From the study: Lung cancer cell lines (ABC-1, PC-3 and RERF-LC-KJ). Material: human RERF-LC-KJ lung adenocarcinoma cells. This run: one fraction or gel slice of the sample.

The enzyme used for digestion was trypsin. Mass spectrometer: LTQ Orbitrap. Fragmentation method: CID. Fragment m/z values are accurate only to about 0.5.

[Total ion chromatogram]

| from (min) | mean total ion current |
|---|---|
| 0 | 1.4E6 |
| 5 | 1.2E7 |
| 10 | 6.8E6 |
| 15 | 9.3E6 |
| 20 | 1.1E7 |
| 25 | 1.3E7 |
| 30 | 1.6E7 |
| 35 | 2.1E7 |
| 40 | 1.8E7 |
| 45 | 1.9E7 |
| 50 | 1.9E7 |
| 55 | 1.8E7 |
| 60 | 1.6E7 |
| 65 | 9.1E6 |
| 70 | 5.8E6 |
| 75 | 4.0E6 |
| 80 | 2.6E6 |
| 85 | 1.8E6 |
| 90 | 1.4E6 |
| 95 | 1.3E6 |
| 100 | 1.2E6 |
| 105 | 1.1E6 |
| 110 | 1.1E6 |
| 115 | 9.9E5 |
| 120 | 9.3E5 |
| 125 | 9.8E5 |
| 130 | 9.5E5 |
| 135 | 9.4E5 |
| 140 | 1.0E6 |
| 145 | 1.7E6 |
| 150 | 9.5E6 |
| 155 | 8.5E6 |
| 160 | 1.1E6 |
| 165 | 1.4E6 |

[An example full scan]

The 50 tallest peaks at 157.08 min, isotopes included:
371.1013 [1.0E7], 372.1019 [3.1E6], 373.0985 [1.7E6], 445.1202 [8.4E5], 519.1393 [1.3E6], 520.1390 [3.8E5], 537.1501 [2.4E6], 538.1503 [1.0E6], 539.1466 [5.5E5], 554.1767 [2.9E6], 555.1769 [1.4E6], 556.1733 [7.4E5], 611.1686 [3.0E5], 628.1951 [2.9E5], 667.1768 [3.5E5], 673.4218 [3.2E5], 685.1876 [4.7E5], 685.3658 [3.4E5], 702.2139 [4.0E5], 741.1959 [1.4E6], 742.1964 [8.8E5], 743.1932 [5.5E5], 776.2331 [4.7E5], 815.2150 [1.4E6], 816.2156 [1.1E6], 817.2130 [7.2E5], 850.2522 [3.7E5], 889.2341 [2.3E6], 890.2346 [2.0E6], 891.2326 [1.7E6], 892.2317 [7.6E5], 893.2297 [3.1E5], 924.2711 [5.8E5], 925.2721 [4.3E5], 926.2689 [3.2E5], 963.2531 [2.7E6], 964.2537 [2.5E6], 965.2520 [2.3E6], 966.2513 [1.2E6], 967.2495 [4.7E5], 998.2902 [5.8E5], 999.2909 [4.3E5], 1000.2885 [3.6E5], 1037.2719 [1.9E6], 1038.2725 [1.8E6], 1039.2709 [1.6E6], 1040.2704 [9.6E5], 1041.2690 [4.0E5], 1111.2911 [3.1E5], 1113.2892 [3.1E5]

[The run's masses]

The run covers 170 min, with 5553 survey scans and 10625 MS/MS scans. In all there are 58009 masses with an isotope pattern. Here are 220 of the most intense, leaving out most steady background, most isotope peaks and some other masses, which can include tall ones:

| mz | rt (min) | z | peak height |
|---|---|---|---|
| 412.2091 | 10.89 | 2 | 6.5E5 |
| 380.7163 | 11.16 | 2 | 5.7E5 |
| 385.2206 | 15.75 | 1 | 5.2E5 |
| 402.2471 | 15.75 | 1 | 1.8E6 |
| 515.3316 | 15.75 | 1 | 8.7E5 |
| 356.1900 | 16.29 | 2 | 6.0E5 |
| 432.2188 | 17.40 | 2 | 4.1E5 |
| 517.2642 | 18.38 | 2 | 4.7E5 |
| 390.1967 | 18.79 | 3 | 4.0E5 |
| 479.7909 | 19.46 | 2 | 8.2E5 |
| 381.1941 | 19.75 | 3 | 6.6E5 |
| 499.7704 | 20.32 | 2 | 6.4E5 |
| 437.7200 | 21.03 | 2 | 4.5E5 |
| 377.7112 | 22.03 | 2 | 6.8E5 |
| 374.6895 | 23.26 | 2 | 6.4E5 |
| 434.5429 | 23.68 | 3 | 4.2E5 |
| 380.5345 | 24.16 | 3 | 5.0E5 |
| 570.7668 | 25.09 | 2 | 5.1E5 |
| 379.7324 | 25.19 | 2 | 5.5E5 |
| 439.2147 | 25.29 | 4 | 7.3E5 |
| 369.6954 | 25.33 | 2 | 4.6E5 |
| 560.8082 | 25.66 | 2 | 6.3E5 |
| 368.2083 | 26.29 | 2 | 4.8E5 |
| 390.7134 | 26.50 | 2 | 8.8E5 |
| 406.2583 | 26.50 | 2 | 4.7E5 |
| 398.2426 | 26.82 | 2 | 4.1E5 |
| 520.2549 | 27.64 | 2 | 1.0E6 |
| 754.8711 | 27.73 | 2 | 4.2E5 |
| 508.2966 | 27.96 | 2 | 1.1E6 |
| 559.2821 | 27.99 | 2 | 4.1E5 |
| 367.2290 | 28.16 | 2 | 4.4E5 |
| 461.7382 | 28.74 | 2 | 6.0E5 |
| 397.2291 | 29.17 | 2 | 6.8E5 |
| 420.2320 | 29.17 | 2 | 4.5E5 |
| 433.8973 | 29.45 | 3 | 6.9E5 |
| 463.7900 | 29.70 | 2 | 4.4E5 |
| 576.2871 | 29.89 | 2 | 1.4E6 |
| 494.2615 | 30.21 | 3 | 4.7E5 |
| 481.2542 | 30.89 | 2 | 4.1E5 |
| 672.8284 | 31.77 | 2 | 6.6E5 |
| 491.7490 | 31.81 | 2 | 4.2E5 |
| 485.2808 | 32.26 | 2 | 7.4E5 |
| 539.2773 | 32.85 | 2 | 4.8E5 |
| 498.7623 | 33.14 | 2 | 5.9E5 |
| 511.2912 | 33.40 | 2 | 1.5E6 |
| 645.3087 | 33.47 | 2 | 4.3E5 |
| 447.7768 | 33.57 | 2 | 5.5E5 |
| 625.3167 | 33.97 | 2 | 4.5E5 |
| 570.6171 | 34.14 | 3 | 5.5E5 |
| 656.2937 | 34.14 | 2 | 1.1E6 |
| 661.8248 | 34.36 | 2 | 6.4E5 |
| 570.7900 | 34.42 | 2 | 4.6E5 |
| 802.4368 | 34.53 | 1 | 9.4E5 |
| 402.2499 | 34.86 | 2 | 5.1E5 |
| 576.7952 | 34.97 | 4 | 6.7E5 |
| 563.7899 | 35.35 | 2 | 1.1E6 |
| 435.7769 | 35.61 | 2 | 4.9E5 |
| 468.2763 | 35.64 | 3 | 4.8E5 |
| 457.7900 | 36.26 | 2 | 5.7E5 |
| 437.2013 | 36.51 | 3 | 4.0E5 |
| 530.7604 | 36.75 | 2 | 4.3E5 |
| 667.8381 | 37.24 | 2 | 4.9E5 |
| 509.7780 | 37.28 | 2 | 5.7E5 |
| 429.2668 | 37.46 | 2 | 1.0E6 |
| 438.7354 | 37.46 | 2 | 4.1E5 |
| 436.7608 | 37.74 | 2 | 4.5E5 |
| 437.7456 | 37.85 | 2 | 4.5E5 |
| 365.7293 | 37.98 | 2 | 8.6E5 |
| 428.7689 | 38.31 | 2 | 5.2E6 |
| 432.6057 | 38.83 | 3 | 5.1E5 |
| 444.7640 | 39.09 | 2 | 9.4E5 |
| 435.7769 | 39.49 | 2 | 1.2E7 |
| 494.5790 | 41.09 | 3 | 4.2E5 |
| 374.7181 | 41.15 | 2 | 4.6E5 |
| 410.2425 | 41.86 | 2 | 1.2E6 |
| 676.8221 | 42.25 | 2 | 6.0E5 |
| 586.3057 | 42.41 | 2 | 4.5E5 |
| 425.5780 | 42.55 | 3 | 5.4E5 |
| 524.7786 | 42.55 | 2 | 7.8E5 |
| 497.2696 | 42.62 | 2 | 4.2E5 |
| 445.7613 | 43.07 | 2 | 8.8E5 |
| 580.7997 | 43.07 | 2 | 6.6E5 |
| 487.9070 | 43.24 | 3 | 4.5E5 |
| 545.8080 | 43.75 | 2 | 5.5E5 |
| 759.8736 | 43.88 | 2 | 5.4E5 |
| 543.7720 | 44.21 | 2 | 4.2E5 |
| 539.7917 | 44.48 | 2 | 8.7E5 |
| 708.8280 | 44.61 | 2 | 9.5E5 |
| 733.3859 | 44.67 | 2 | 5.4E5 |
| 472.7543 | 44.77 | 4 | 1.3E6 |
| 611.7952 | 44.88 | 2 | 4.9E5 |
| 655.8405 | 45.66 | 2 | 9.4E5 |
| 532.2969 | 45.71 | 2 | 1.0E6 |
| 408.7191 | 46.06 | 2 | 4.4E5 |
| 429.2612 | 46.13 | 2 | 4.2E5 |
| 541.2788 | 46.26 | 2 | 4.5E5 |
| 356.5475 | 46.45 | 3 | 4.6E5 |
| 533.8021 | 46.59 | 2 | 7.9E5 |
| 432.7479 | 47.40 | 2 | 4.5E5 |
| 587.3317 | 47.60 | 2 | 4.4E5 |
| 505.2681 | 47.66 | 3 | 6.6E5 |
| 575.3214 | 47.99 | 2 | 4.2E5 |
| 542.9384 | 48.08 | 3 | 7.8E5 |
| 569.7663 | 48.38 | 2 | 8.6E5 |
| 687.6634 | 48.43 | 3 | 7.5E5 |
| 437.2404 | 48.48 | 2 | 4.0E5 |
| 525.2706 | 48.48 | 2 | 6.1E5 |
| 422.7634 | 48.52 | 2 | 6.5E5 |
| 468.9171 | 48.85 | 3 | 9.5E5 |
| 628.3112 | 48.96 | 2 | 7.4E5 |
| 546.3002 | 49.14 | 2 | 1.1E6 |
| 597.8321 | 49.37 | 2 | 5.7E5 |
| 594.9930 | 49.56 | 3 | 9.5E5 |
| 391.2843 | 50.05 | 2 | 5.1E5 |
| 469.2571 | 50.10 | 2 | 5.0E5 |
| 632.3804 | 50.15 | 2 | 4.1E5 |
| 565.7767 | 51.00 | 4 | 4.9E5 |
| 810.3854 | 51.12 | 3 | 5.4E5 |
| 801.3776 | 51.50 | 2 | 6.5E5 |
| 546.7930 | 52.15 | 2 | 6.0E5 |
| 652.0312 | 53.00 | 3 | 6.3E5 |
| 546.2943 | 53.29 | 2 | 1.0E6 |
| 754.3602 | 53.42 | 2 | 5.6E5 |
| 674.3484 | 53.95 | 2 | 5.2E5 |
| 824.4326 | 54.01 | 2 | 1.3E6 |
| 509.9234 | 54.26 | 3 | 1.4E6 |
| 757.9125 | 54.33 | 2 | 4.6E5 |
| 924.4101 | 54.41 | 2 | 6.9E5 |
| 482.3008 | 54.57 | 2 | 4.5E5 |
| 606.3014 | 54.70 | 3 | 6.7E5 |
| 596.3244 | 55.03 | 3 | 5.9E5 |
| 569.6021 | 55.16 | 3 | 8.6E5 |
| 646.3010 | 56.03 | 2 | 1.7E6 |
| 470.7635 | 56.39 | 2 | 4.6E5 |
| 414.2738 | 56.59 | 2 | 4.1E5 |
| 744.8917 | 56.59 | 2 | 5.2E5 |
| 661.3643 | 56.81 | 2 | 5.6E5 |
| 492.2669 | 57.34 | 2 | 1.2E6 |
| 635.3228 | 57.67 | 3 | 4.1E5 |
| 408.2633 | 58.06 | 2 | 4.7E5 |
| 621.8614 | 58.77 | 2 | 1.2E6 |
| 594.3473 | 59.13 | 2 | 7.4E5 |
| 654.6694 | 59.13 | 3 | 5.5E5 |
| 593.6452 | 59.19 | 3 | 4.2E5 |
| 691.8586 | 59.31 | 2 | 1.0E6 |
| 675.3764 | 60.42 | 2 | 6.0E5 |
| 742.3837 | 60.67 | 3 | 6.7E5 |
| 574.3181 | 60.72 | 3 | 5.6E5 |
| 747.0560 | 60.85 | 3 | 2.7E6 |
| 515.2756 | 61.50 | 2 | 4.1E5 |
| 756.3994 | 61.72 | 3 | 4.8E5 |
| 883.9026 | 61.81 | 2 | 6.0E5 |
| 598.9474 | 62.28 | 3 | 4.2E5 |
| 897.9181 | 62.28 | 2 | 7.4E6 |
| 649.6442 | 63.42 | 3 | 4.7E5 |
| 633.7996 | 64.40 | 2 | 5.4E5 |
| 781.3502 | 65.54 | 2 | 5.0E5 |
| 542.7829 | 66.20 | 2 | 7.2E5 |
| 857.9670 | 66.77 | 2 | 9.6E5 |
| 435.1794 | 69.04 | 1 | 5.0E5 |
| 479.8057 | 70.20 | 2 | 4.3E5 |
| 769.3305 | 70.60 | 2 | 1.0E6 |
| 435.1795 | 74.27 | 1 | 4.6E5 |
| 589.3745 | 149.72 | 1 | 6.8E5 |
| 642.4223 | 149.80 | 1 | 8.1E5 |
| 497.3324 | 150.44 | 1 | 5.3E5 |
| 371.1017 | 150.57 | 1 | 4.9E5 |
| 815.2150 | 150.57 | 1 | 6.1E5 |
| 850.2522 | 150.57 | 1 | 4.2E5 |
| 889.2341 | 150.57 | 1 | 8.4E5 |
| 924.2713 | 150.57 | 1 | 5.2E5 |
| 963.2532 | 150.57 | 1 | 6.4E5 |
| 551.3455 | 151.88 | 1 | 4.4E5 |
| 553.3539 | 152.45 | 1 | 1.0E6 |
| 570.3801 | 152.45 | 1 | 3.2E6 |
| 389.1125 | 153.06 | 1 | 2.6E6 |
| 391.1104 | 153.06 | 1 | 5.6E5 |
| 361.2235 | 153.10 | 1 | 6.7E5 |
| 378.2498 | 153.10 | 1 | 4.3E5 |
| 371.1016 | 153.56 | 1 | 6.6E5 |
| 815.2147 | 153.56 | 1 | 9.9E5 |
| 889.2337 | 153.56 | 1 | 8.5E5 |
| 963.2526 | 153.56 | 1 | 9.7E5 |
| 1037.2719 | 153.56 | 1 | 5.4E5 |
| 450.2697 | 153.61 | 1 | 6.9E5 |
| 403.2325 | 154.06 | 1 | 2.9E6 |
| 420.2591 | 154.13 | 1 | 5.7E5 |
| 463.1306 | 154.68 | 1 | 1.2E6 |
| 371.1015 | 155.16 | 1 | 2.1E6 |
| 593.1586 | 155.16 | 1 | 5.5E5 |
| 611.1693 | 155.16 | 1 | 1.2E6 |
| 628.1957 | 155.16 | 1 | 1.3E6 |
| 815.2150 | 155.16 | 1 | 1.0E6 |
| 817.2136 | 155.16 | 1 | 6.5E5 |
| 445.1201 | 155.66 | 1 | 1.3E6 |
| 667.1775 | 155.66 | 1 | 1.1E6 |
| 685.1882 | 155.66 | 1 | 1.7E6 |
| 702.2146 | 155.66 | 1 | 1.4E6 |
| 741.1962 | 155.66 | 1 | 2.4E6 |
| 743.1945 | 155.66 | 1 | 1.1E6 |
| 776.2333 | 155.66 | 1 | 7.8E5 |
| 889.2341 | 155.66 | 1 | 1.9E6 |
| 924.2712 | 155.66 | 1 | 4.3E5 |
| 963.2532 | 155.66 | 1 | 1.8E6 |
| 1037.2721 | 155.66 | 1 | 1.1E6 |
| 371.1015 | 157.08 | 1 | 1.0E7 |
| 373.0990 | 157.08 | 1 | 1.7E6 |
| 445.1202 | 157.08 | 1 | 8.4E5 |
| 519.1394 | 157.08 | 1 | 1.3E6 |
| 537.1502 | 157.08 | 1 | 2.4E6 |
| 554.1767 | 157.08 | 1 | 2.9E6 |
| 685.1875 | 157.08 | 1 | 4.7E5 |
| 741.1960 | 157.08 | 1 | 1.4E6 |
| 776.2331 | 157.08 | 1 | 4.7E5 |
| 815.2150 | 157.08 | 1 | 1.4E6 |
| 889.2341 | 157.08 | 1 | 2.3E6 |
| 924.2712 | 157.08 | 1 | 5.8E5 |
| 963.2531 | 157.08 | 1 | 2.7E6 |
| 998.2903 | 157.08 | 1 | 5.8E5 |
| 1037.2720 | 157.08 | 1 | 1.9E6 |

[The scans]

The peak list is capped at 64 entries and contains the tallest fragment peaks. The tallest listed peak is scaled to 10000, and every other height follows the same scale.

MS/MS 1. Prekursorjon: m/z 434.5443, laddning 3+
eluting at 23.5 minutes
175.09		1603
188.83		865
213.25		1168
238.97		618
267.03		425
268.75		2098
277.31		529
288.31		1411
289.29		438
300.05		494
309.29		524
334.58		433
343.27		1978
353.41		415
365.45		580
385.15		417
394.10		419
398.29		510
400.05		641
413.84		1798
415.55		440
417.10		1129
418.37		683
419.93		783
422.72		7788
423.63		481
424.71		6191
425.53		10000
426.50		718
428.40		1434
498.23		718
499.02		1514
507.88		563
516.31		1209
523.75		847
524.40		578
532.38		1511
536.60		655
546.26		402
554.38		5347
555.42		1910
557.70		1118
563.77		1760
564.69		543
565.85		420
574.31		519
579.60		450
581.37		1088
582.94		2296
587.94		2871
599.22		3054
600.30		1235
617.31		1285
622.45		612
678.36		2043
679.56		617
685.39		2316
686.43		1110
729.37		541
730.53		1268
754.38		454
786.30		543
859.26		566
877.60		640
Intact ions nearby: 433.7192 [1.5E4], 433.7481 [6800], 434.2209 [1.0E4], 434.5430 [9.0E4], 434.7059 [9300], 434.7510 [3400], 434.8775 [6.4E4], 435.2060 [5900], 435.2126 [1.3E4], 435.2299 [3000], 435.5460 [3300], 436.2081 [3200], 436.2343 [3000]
Peak assignments:
425.53	y3
554.38	y4
685.39	y5
582.94	y9++
343.27	y5++
555.42	y4 M+1
175.09	y1
532.38	y8++
288.31	y2
617.31	b5
516.31	b4
213.25	y3++
686.43	y5 M+1
498.23	b4-H2O
426.50	y3 M+1
507.88	b8++
309.29	b5++
Interpretation: HTNYTMEHIR - firm

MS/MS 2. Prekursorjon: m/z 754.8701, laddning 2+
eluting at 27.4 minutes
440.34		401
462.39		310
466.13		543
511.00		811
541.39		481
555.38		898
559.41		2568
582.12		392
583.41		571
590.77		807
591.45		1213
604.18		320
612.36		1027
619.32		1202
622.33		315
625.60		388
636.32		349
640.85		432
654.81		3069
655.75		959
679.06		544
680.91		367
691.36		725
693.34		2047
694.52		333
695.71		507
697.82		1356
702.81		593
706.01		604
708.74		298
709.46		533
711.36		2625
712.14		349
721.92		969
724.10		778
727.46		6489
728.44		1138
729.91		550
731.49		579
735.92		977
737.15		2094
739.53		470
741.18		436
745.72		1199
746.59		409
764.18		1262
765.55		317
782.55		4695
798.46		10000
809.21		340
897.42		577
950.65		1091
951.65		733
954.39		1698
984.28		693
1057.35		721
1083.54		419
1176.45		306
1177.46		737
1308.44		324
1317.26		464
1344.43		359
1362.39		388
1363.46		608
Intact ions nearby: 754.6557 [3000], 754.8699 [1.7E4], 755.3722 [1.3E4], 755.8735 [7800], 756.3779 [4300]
Peak assignments:
798.46	y8
727.46	y7
782.55	b9
654.81	y14++
711.36	b8
559.41	y5
693.34	b8-H2O
619.32	y13++
745.72	prec-H2O++
728.44	y7 M+1
950.65	b11
612.36	b7
555.38	b6
590.77	y12++
951.65	b11 M+1
709.46	y7-H2O
541.39	y5-H2O
1083.54	y11
694.52	b8-H2O M+1
462.39	y4
Interpretation: AEAGPEGVAPAPEGEK - firm

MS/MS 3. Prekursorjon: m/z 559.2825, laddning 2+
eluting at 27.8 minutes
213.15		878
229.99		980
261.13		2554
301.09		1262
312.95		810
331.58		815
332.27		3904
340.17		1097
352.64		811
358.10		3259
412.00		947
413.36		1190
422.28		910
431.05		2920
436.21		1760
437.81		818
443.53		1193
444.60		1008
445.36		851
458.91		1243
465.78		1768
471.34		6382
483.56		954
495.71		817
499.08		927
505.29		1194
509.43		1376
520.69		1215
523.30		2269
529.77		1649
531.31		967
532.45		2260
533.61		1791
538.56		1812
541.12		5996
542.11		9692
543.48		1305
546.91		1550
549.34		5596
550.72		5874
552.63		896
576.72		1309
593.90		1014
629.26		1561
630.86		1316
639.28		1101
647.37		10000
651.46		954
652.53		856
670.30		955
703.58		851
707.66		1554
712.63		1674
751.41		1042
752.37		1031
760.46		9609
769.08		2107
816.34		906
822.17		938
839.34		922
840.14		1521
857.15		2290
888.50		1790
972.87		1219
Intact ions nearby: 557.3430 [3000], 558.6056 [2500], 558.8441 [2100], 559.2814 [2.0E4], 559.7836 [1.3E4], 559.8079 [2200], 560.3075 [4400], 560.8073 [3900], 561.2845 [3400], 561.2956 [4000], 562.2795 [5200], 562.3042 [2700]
Peak assignments:
647.37	y6
760.46	y7
471.34	b4
550.72	prec-H2O++
332.27	y3
358.10	b3
261.13	y2
888.50	y8
340.17	b3-H2O
229.99	b2
670.30	b6-NH3
839.34	b8-H2O
213.15	b2-NH3
Interpretation: DNQLSEVANK - firm

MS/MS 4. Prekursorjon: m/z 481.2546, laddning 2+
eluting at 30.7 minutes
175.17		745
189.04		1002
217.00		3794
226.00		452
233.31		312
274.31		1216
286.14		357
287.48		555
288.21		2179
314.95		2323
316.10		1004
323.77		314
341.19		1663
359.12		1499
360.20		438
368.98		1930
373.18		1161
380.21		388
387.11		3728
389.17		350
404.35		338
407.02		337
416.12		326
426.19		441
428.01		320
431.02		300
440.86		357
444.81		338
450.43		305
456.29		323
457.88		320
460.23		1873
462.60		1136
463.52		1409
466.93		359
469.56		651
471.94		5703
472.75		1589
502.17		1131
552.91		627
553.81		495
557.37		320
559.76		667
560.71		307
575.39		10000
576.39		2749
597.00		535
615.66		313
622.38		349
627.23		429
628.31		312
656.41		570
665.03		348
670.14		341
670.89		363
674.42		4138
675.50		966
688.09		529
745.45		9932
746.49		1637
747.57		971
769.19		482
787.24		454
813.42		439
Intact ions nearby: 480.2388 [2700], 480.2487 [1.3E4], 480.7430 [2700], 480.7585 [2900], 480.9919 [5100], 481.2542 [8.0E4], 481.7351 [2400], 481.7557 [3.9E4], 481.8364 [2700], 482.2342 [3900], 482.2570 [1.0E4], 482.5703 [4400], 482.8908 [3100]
Peak assignments:
575.39	y5
745.45	y7
471.94	prec-H2O++
674.42	y6
217.00	b2
387.11	b4
576.39	y5 M+1
288.21	b3
460.23	y4
746.49	y7 M+1
274.31	y2
373.18	y3
502.17	b5
189.04	a2
675.50	y6 M+1
175.17	y1
656.41	y6-H2O
557.37	y5-H2O
Interpretation: TDAVDSVVR - firm

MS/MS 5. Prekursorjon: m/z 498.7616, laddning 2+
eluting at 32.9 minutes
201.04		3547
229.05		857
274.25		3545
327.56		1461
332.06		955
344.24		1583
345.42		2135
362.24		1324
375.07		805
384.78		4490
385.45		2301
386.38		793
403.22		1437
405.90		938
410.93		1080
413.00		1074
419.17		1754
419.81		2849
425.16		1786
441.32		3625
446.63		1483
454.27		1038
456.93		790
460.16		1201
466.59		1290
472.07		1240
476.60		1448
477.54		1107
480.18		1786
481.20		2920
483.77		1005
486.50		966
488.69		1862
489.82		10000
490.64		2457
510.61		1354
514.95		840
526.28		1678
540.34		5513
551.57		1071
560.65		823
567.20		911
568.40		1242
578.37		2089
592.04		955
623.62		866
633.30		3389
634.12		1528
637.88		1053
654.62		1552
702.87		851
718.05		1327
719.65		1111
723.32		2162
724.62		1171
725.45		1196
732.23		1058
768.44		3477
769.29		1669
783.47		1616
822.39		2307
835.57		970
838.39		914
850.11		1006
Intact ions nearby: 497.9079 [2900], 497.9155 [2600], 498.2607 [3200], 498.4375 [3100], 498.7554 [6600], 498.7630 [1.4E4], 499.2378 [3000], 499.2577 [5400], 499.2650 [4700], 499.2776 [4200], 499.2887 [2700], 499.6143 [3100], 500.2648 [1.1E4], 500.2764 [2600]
Peak assignments:
489.82	prec-H2O++
540.34	y4
384.78	y6++
441.32	y7++
201.04	a2
274.25	y2
768.44	y6
822.39	b7
723.32	b6
769.29	y6 M+1
344.24	b3
403.22	y3
229.05	b2
Interpretation: DIDIHEVR - firm

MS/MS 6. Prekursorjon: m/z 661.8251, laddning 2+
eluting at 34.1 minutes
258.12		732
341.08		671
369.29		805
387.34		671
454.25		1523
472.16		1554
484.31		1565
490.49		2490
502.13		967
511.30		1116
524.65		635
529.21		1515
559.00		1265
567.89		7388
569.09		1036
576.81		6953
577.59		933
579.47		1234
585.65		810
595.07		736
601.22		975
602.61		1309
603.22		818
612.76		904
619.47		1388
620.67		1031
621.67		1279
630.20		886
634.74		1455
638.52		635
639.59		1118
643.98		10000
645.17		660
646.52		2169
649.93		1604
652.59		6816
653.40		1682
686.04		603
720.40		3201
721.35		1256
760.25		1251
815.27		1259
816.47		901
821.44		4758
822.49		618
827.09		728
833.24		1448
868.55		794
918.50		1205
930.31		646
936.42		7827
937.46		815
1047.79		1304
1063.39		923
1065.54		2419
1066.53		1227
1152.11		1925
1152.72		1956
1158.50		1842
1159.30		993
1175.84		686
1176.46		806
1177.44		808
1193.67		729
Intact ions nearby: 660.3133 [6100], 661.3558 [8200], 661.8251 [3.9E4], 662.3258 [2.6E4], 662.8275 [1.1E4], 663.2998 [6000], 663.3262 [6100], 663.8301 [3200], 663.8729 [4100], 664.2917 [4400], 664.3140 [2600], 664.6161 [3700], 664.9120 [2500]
Peak assignments:
936.42	y8
567.89	y10-H2O++
576.81	y10++
652.59	prec-H2O++
821.44	y7
720.40	y6
490.49	y4
1065.54	y9
1152.72	y10
1158.50	b11-H2O
484.31	b5-H2O
833.24	b8
619.47	y5
815.27	b8-H2O
721.35	y6 M+1
1066.53	y9 M+1
918.50	y8-H2O
502.13	b5
1063.39	b10
603.22	b6
937.46	y8 M+1
1176.46	b11
369.29	b4-H2O
258.12	b3
387.34	b4
822.49	y7 M+1
Interpretation: GLSEDTTEETLK - firm

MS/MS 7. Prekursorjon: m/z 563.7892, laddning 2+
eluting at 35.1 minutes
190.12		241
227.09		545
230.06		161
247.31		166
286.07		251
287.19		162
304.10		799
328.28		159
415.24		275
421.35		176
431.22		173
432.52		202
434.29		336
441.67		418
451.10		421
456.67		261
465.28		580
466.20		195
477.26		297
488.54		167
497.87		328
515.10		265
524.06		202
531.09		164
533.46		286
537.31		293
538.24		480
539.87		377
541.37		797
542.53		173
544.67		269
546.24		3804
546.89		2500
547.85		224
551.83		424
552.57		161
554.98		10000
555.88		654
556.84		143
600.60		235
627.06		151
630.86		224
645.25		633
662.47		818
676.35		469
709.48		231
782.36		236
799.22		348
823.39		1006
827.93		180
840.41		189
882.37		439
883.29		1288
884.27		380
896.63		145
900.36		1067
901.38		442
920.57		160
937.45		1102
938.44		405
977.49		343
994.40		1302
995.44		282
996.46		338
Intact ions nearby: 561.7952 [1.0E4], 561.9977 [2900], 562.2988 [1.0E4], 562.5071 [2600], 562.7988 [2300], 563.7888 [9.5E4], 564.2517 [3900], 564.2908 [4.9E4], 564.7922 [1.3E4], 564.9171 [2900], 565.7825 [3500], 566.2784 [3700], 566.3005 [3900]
Peak assignments:
554.98	prec-H2O++
994.40	b9
883.29	y8-NH3
937.45	b8
900.36	y8
823.39	b7
304.10	y3
645.25	y6-NH3
465.28	b4
227.09	b2
676.35	b6
901.38	y8 M+1
882.37	y8-H2O
451.10	y4
938.44	b8 M+1
884.27	y8-NH3 M+1
799.22	y7
977.49	b9-NH3
996.46	y9-NH3
286.07	y3-H2O
190.12	y2
782.36	y7-NH3
466.20	b4 M+1
Interpretation: IITHPNFNGN - firm

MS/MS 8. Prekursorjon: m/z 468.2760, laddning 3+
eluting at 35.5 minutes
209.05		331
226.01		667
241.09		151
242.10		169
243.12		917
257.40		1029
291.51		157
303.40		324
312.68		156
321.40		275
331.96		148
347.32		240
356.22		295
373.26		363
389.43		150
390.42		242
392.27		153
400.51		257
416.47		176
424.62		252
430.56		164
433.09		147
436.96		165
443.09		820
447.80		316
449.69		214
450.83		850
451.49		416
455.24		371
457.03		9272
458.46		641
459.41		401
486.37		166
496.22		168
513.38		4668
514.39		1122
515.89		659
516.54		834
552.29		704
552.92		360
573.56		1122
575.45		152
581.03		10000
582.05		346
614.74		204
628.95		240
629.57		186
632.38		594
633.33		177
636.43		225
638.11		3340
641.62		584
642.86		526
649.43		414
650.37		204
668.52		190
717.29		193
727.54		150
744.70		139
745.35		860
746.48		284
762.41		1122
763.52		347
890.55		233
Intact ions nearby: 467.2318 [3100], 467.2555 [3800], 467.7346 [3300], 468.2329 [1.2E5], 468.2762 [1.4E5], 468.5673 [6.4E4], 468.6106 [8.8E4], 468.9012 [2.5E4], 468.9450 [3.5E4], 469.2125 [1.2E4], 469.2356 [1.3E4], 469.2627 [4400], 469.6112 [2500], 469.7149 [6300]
Peak assignments:
513.38	y4
638.11	y10++
573.56	y9++
514.39	y4 M+1
762.41	b6
257.40	y4++
515.89	y8++
632.38	b5-NH3
641.62	y5
649.43	b5
373.26	b3
763.52	b6 M+1
303.40	y2
356.22	b3-NH3
321.40	y5++
890.55	b7
650.37	b5 M+1
633.33	b5-NH3 M+1
Interpretation: KEDLYLKPIQR - firm

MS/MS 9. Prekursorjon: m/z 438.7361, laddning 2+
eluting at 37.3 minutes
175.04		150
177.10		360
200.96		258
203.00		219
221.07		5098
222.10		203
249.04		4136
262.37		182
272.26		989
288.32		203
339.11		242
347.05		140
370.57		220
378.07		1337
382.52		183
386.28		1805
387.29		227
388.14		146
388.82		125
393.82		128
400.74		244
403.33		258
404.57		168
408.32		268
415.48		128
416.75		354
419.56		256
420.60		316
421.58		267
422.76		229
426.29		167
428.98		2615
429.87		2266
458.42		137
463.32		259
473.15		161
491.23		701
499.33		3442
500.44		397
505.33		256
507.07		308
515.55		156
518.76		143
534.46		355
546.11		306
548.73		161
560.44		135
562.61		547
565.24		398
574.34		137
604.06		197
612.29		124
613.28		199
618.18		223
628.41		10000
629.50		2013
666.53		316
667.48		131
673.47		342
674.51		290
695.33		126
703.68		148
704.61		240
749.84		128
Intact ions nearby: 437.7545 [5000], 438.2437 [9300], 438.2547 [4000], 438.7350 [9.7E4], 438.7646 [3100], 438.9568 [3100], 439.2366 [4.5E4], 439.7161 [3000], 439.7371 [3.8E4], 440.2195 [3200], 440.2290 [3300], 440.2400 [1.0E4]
Peak assignments:
628.41	y5
221.07	a2
249.04	b2
499.33	y4
629.50	y5 M+1
386.28	y3
378.07	b3
272.26	y2
491.23	b4
500.44	y4 M+1
463.32	a4
387.29	y3 M+1
Interpretation: TFEINPR - firm

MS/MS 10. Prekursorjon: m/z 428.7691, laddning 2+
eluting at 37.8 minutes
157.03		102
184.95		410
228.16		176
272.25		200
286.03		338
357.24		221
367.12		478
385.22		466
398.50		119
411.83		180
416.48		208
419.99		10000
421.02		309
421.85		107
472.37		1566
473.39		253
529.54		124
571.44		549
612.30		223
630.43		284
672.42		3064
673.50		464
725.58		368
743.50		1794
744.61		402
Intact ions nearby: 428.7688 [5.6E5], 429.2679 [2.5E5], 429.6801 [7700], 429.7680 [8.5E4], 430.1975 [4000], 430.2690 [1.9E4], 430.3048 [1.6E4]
Peak assignments:
419.99	prec-H2O++
472.37	y4 or b5
357.24	a4
272.25	y2
Interpretation: VTIASLPR - tentative

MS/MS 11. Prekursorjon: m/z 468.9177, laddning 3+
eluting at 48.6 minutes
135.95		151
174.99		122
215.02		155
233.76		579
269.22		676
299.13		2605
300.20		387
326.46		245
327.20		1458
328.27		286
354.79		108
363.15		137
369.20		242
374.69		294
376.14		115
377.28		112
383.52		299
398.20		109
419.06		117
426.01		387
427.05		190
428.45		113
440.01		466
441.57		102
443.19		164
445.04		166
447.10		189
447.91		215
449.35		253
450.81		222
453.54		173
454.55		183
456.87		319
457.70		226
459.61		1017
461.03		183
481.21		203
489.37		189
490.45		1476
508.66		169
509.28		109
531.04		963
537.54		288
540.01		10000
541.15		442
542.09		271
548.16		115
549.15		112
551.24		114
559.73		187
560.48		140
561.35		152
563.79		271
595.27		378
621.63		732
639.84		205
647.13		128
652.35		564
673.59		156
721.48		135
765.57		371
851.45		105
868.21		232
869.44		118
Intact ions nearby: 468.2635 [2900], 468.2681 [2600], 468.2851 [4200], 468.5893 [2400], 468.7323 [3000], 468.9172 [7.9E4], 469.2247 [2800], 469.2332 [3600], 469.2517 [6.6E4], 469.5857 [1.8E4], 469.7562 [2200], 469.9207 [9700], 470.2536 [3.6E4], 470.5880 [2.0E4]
Peak assignments:
540.01	y10++
299.13	a2
490.45	y9++
327.20	b2
531.04	y10-H2O++
621.63	y11++
269.22	y5++
233.76	y4++
652.35	y6
440.01	y8++
765.57	y7
383.52	y7++
537.54	y5
449.35	y4-NH3
369.20	y3
Interpretation: YYVTIIDAPGHR - firm

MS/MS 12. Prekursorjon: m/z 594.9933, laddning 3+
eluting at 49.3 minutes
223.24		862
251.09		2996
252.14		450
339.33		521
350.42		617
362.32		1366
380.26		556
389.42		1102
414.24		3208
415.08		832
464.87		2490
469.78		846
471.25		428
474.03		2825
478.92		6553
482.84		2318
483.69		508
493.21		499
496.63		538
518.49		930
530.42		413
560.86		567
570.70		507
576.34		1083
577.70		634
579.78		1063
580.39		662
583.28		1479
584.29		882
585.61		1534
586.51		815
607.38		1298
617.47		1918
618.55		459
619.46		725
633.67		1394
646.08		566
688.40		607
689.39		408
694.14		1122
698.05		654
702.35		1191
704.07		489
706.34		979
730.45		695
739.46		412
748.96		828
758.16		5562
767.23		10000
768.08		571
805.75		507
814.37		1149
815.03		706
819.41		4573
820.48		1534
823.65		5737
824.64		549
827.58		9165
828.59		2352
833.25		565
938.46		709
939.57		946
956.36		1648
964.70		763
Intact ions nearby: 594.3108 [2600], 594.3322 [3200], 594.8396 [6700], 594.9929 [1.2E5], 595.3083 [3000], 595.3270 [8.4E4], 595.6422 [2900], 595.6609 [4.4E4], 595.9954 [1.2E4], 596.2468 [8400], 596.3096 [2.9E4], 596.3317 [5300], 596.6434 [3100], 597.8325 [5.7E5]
Peak assignments:
767.23	y13++
827.58	y7
478.92	b8++
823.65	y14++
758.16	y13-H2O++
819.41	b7
414.24	y7++
251.09	b2
474.03	y8-H2O++
828.59	y7 M+1
482.84	y8++
617.47	y5
956.36	b8
820.48	b7 M+1
633.67	b11++
362.32	b3-H2O
607.38	b5
702.35	y12++
389.42	y3
518.49	y4 or b9-H2O++
223.24	a2
469.78	b8-H2O++
964.70	y8
938.46	b8-H2O
730.45	y6
698.05	b12++
646.08	y11++
380.26	b3
493.21	b4
618.55	y5 M+1
Interpretation: HLEINPDHPIVETLR - firm

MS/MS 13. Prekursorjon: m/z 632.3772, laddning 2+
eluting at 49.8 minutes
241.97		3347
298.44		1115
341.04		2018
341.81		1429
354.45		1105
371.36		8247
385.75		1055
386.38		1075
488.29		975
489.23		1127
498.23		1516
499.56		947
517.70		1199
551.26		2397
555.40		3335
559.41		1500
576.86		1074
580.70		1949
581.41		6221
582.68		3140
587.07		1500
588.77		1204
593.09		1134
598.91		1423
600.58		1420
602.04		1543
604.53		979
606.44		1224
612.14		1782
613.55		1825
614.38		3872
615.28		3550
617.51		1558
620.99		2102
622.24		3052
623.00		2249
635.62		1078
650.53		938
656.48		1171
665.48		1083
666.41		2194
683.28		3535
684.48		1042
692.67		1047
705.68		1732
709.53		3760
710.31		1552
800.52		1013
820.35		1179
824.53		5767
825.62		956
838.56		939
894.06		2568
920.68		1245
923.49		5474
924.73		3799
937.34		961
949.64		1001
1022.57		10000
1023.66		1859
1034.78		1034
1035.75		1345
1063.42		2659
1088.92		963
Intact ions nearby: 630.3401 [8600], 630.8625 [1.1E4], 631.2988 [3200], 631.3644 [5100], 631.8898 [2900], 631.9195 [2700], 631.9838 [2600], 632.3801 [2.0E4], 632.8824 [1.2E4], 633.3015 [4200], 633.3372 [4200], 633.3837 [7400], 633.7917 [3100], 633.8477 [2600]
Peak assignments:
1022.57	y9
371.36	y3
581.41	y5
824.53	y7
923.49	y8
709.53	y6
683.28	b6
241.97	b2
555.40	b5
666.41	b6-NH3
341.04	b3
1023.66	y9 M+1
684.48	b6 M+1
825.62	y7 M+1
Interpretation: LQVVDQPLPVR - firm

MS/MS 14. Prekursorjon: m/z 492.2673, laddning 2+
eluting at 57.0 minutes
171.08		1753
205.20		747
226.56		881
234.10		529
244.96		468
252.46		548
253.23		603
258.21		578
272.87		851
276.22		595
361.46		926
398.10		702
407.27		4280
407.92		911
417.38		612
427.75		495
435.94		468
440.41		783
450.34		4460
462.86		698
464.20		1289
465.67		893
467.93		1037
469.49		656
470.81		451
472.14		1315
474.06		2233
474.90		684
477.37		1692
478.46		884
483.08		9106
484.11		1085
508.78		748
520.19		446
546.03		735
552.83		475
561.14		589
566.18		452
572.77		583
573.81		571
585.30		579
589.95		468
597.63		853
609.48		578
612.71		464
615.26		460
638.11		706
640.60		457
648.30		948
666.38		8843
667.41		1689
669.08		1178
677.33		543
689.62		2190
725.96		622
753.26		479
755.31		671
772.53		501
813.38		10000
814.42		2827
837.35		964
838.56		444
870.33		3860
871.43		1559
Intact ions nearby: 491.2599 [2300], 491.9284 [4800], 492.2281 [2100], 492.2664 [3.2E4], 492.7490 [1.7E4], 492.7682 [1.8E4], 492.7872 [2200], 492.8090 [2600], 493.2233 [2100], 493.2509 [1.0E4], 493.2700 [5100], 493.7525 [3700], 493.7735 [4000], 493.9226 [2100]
Peak assignments:
813.38	y7
483.08	prec-H2O++
666.38	y6
407.27	y7++
870.33	y8
814.42	y7 M+1
171.08	b2
667.41	y6 M+1
871.43	y8 M+1
837.35	b8
648.30	y6-H2O
276.22	y2
258.21	y2-H2O
Interpretation: IGFGSFVEK - firm

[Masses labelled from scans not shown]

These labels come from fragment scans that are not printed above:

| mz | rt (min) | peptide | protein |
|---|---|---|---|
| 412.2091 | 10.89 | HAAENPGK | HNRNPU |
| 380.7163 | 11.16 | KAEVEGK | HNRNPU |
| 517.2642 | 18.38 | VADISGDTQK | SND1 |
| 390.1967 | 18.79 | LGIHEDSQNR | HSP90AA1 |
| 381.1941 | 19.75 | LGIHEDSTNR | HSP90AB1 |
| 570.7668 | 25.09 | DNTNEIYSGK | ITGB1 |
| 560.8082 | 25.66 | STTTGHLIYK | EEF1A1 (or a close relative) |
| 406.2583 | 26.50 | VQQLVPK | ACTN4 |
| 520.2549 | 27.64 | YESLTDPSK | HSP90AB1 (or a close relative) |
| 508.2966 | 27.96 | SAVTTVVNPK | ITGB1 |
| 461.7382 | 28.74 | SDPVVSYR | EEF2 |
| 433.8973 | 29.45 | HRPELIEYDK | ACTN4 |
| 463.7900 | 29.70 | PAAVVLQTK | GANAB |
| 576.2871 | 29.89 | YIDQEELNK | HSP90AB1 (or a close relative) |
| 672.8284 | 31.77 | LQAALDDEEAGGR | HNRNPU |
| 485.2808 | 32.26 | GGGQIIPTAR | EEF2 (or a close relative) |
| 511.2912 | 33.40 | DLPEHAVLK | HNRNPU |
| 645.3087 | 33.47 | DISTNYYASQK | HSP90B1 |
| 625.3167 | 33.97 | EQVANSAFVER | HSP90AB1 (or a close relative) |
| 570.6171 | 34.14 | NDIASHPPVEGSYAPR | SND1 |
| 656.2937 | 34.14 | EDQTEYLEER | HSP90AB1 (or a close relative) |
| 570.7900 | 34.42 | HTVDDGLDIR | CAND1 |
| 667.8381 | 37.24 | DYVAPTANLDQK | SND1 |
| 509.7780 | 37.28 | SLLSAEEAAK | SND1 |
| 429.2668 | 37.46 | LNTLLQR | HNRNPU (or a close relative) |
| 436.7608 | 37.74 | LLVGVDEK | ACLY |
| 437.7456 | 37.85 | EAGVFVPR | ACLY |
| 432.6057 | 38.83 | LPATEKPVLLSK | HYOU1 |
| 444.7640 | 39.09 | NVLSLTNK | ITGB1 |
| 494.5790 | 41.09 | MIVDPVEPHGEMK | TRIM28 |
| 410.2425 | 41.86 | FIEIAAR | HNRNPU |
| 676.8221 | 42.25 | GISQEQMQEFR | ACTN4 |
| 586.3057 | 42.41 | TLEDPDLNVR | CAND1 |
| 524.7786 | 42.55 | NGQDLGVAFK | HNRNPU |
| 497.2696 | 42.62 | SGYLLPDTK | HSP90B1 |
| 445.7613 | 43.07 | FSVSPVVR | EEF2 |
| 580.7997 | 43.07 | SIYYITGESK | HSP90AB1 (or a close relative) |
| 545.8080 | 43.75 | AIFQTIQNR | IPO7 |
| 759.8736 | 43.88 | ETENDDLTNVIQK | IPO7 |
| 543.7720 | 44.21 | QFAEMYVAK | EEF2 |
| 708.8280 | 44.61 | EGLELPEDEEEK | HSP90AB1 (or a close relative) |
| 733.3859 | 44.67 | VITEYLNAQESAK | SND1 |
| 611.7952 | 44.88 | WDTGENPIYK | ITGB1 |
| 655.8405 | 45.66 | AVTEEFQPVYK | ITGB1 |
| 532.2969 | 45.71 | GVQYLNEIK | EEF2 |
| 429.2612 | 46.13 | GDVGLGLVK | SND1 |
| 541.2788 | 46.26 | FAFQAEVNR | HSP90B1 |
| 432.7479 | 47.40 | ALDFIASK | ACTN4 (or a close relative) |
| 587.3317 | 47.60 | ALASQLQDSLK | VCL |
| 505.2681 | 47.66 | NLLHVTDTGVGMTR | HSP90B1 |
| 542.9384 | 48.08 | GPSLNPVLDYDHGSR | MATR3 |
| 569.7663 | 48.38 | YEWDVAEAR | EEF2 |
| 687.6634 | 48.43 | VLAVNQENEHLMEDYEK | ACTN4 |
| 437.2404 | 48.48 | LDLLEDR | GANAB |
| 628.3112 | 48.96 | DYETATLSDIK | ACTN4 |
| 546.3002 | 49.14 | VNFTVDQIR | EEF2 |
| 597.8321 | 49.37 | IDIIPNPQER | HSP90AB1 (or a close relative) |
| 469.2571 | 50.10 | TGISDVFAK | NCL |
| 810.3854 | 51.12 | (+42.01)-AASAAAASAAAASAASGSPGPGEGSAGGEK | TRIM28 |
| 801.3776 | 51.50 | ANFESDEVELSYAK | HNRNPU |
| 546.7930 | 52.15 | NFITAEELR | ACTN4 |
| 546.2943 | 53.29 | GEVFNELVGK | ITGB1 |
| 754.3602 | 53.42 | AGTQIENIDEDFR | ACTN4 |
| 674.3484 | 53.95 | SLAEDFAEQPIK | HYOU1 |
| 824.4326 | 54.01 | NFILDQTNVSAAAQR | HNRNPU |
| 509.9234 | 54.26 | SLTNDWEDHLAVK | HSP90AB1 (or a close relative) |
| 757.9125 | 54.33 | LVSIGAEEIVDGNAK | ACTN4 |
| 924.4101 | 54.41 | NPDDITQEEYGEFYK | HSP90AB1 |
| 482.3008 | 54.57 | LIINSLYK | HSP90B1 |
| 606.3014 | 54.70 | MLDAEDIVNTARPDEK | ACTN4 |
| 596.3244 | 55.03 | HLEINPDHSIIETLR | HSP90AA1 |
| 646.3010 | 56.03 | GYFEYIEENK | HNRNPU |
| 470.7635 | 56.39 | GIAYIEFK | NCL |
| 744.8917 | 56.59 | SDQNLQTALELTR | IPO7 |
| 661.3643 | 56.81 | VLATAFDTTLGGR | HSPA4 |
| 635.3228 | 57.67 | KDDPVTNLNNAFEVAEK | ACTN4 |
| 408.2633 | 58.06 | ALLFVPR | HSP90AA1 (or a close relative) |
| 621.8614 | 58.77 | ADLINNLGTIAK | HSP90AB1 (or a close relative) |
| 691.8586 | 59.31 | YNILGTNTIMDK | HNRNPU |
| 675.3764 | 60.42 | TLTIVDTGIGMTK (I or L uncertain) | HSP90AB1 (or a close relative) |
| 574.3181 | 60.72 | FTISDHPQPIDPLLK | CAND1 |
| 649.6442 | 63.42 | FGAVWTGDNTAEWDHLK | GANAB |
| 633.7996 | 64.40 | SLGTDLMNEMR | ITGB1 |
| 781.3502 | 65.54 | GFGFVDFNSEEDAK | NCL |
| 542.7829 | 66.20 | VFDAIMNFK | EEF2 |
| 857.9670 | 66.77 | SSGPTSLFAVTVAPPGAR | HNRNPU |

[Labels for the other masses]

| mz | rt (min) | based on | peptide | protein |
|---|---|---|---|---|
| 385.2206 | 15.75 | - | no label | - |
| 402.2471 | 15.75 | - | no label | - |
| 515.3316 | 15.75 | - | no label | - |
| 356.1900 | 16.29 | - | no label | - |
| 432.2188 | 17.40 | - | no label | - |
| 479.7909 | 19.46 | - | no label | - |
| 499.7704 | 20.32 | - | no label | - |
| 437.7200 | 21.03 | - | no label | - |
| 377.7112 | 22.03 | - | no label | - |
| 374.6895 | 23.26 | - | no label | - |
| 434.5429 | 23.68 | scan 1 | HTNYTMEHIR | ACTN4 (or a close relative) |
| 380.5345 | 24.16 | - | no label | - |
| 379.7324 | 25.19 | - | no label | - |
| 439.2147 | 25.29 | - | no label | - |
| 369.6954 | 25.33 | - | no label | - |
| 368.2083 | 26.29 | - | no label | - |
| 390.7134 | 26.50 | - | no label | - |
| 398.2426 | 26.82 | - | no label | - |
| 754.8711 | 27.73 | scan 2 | AEAGPEGVAPAPEGEK | HYOU1 |
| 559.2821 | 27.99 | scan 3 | DNQLSEVANK | NOLC1 |
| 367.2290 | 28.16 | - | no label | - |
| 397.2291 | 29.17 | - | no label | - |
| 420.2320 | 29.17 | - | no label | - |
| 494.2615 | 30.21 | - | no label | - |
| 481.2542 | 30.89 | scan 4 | TDAVDSVVR | SND1 |
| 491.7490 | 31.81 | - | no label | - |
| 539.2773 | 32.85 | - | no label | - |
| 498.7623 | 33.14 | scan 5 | DIDIHEVR | HNRNPU |
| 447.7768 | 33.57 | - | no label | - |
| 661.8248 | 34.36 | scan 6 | GLSEDTTEETLK | NCL |
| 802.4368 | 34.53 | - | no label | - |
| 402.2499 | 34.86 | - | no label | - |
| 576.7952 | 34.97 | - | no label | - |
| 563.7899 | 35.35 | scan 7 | IITHPNFNGN | Trypsin (P00761) of Sus scrofa, a contaminant |
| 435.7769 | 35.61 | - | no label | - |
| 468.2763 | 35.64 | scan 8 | KEDLYLKPIQR | EEF2 |
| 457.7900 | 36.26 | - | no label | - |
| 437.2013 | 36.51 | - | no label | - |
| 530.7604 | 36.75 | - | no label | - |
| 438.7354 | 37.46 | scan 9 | TFEINPR | HSP90B1 (or a close relative) |
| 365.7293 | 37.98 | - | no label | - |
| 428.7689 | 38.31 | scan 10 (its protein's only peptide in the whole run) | VTIASLPR (uncertain) | IRAG2, if the peptide is right (rests on one peptide) |
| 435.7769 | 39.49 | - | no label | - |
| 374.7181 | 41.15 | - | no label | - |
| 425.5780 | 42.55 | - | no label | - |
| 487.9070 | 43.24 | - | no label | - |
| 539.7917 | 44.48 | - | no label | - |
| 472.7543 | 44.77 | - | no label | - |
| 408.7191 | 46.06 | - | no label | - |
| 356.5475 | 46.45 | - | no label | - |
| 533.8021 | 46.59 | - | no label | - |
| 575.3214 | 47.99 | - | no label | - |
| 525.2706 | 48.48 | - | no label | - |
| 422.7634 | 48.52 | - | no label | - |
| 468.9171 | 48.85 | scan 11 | YYVTIIDAPGHR | EEF1A1 (or a close relative) |
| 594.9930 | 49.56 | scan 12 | HLEINPDHPIVETLR | HSP90AB1 |
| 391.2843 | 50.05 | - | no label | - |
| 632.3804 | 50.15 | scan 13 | LQVVDQPLPVR | FASN |
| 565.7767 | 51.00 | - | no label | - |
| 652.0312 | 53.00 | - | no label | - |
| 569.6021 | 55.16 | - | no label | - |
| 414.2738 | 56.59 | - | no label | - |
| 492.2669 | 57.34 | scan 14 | IGFGSFVEK | ITGB1 (or a close relative) |
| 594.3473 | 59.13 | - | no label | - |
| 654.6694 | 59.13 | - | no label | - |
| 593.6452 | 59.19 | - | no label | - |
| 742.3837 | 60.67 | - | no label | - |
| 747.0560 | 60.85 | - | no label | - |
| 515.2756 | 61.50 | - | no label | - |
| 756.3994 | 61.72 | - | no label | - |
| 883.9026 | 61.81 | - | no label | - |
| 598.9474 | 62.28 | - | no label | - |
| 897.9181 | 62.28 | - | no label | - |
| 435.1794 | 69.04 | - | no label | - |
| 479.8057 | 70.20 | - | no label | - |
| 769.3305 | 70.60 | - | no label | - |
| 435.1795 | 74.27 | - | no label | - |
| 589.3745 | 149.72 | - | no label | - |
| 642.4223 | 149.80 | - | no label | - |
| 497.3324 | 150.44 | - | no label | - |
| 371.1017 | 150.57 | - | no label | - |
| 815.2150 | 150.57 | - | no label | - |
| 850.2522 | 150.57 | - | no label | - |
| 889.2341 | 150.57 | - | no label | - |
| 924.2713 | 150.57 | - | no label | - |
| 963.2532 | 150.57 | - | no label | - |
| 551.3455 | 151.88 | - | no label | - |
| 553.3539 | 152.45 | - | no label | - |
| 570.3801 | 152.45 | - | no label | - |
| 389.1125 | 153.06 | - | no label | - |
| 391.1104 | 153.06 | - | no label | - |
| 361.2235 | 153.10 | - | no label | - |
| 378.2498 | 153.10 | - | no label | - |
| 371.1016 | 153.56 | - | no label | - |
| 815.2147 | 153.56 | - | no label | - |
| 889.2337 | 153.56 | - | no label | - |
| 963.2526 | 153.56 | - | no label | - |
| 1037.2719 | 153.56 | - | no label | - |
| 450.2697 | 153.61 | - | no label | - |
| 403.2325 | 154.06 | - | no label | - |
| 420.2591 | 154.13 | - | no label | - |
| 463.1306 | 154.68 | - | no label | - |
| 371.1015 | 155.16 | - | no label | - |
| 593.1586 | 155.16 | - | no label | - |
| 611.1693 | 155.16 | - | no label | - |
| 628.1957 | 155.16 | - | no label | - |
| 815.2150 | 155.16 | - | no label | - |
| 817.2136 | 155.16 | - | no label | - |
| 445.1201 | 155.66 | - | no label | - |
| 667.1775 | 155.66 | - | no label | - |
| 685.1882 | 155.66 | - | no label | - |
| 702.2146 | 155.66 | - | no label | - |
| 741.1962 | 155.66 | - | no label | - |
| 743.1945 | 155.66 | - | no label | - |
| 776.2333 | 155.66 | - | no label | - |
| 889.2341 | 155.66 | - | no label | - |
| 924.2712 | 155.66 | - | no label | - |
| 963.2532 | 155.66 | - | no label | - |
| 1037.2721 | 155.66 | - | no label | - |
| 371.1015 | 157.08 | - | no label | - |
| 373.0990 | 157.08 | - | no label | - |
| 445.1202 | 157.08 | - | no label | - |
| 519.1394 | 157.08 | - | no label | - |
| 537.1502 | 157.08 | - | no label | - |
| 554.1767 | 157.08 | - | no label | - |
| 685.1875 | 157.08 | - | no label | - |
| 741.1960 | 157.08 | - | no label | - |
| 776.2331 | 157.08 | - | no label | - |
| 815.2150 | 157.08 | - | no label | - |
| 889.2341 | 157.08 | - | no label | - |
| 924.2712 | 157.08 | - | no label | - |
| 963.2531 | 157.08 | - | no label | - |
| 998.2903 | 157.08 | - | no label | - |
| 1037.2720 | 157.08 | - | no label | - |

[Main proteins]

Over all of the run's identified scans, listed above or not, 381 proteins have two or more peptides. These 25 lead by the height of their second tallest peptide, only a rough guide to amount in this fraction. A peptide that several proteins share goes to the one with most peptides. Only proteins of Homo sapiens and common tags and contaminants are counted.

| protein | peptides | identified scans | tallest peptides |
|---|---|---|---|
| Trypsin (P00761, Sus scrofa), a common contaminant | 7 | 22 | 8.0E6 2.2E6 1.1E6 |
| Heterogeneous nuclear ribonucleoprotein U (HNRNPU, Q00839) | 28 | 45 | 1.7E6 1.5E6 1.3E6 |
| Heat shock protein HSP 90-beta (HSP90AB1, P08238) | 31 | 43 | 1.7E6 1.4E6 1.4E6 |
| Elongation factor 1-alpha 1 (EEF1A1, P68104) (or a close relative) | 11 | 15 | 1.4E6 1.3E6 9.5E5 |
| Elongation factor 2 (EEF2, P13639) | 31 | 38 | 1.1E6 1.1E6 1.0E6 |
| Integrin beta-1 (ITGB1, P05556) | 17 | 23 | 1.2E6 1.1E6 1.0E6 |
| Alpha-actinin-4 (ACTN4, O43707) | 40 | 62 | 7.5E5 7.4E5 7.2E5 |
| Ubiquitin-ribosomal protein eL40 fusion protein (UBA52, P62987) (or a close relative) | 3 | 3 | 7.5E5 6.7E5 1.2E5 |
| Endoplasmin (HSP90B1, P14625) | 26 | 30 | 8.3E5 6.6E5 4.5E5 |
| Nucleolin (NCL, P19338) | 17 | 19 | 8.3E5 6.4E5 5.0E5 |
| Heat shock protein HSP 90-alpha (HSP90AA1, P07900) | 15 | 21 | 5.9E5 5.7E5 5.1E5 |
| Staphylococcal nuclease domain-containing protein 1 (SND1, Q7KZF4) | 37 | 46 | 5.7E5 5.5E5 5.4E5 |
| Importin-7 (IPO7, O95373) | 16 | 20 | 5.5E5 5.4E5 5.2E5 |
| Hypoxia up-regulated protein 1 (HYOU1, Q9Y4L1) | 37 | 44 | 5.2E5 5.1E5 4.2E5 |
| Cullin-associated NEDD8-dissociated protein 1 (CAND1, Q86VP6) | 25 | 30 | 5.6E5 5.0E5 4.6E5 |
| Transcription intermediary factor 1-beta (TRIM28, Q13263) | 22 | 30 | 5.4E5 5.0E5 4.2E5 |
| Neutral alpha-glucosidase AB (GANAB, Q14697) | 29 | 32 | 6.3E5 4.7E5 4.4E5 |
| ATP-citrate synthase (ACLY, P53396) | 37 | 49 | 4.5E5 4.5E5 4.0E5 |
| Leucine-rich PPR motif-containing protein, mitochondrial (LRPPRC, P42704) | 44 | 52 | 4.0E5 4.0E5 3.6E5 |
| Heat shock 70 kDa protein 4 (HSPA4, P34932) | 28 | 36 | 5.6E5 3.8E5 3.3E5 |
| Fatty acid synthase (FASN, P49327) | 63 | 71 | 4.1E5 3.7E5 3.6E5 |
| Trifunctional purine biosynthetic protein adenosine-3 (GART, P22102) | 22 | 24 | 4.0E5 3.7E5 3.4E5 |
| Matrin-3 (MATR3, P43243) | 19 | 23 | 7.8E5 3.6E5 3.5E5 |
| Protein transport protein Sec31A (SEC31A, O94979) | 18 | 23 | 3.6E5 3.6E5 2.4E5 |
| Vinculin (VCL, P18206) | 43 | 51 | 4.4E5 3.5E5 3.2E5 |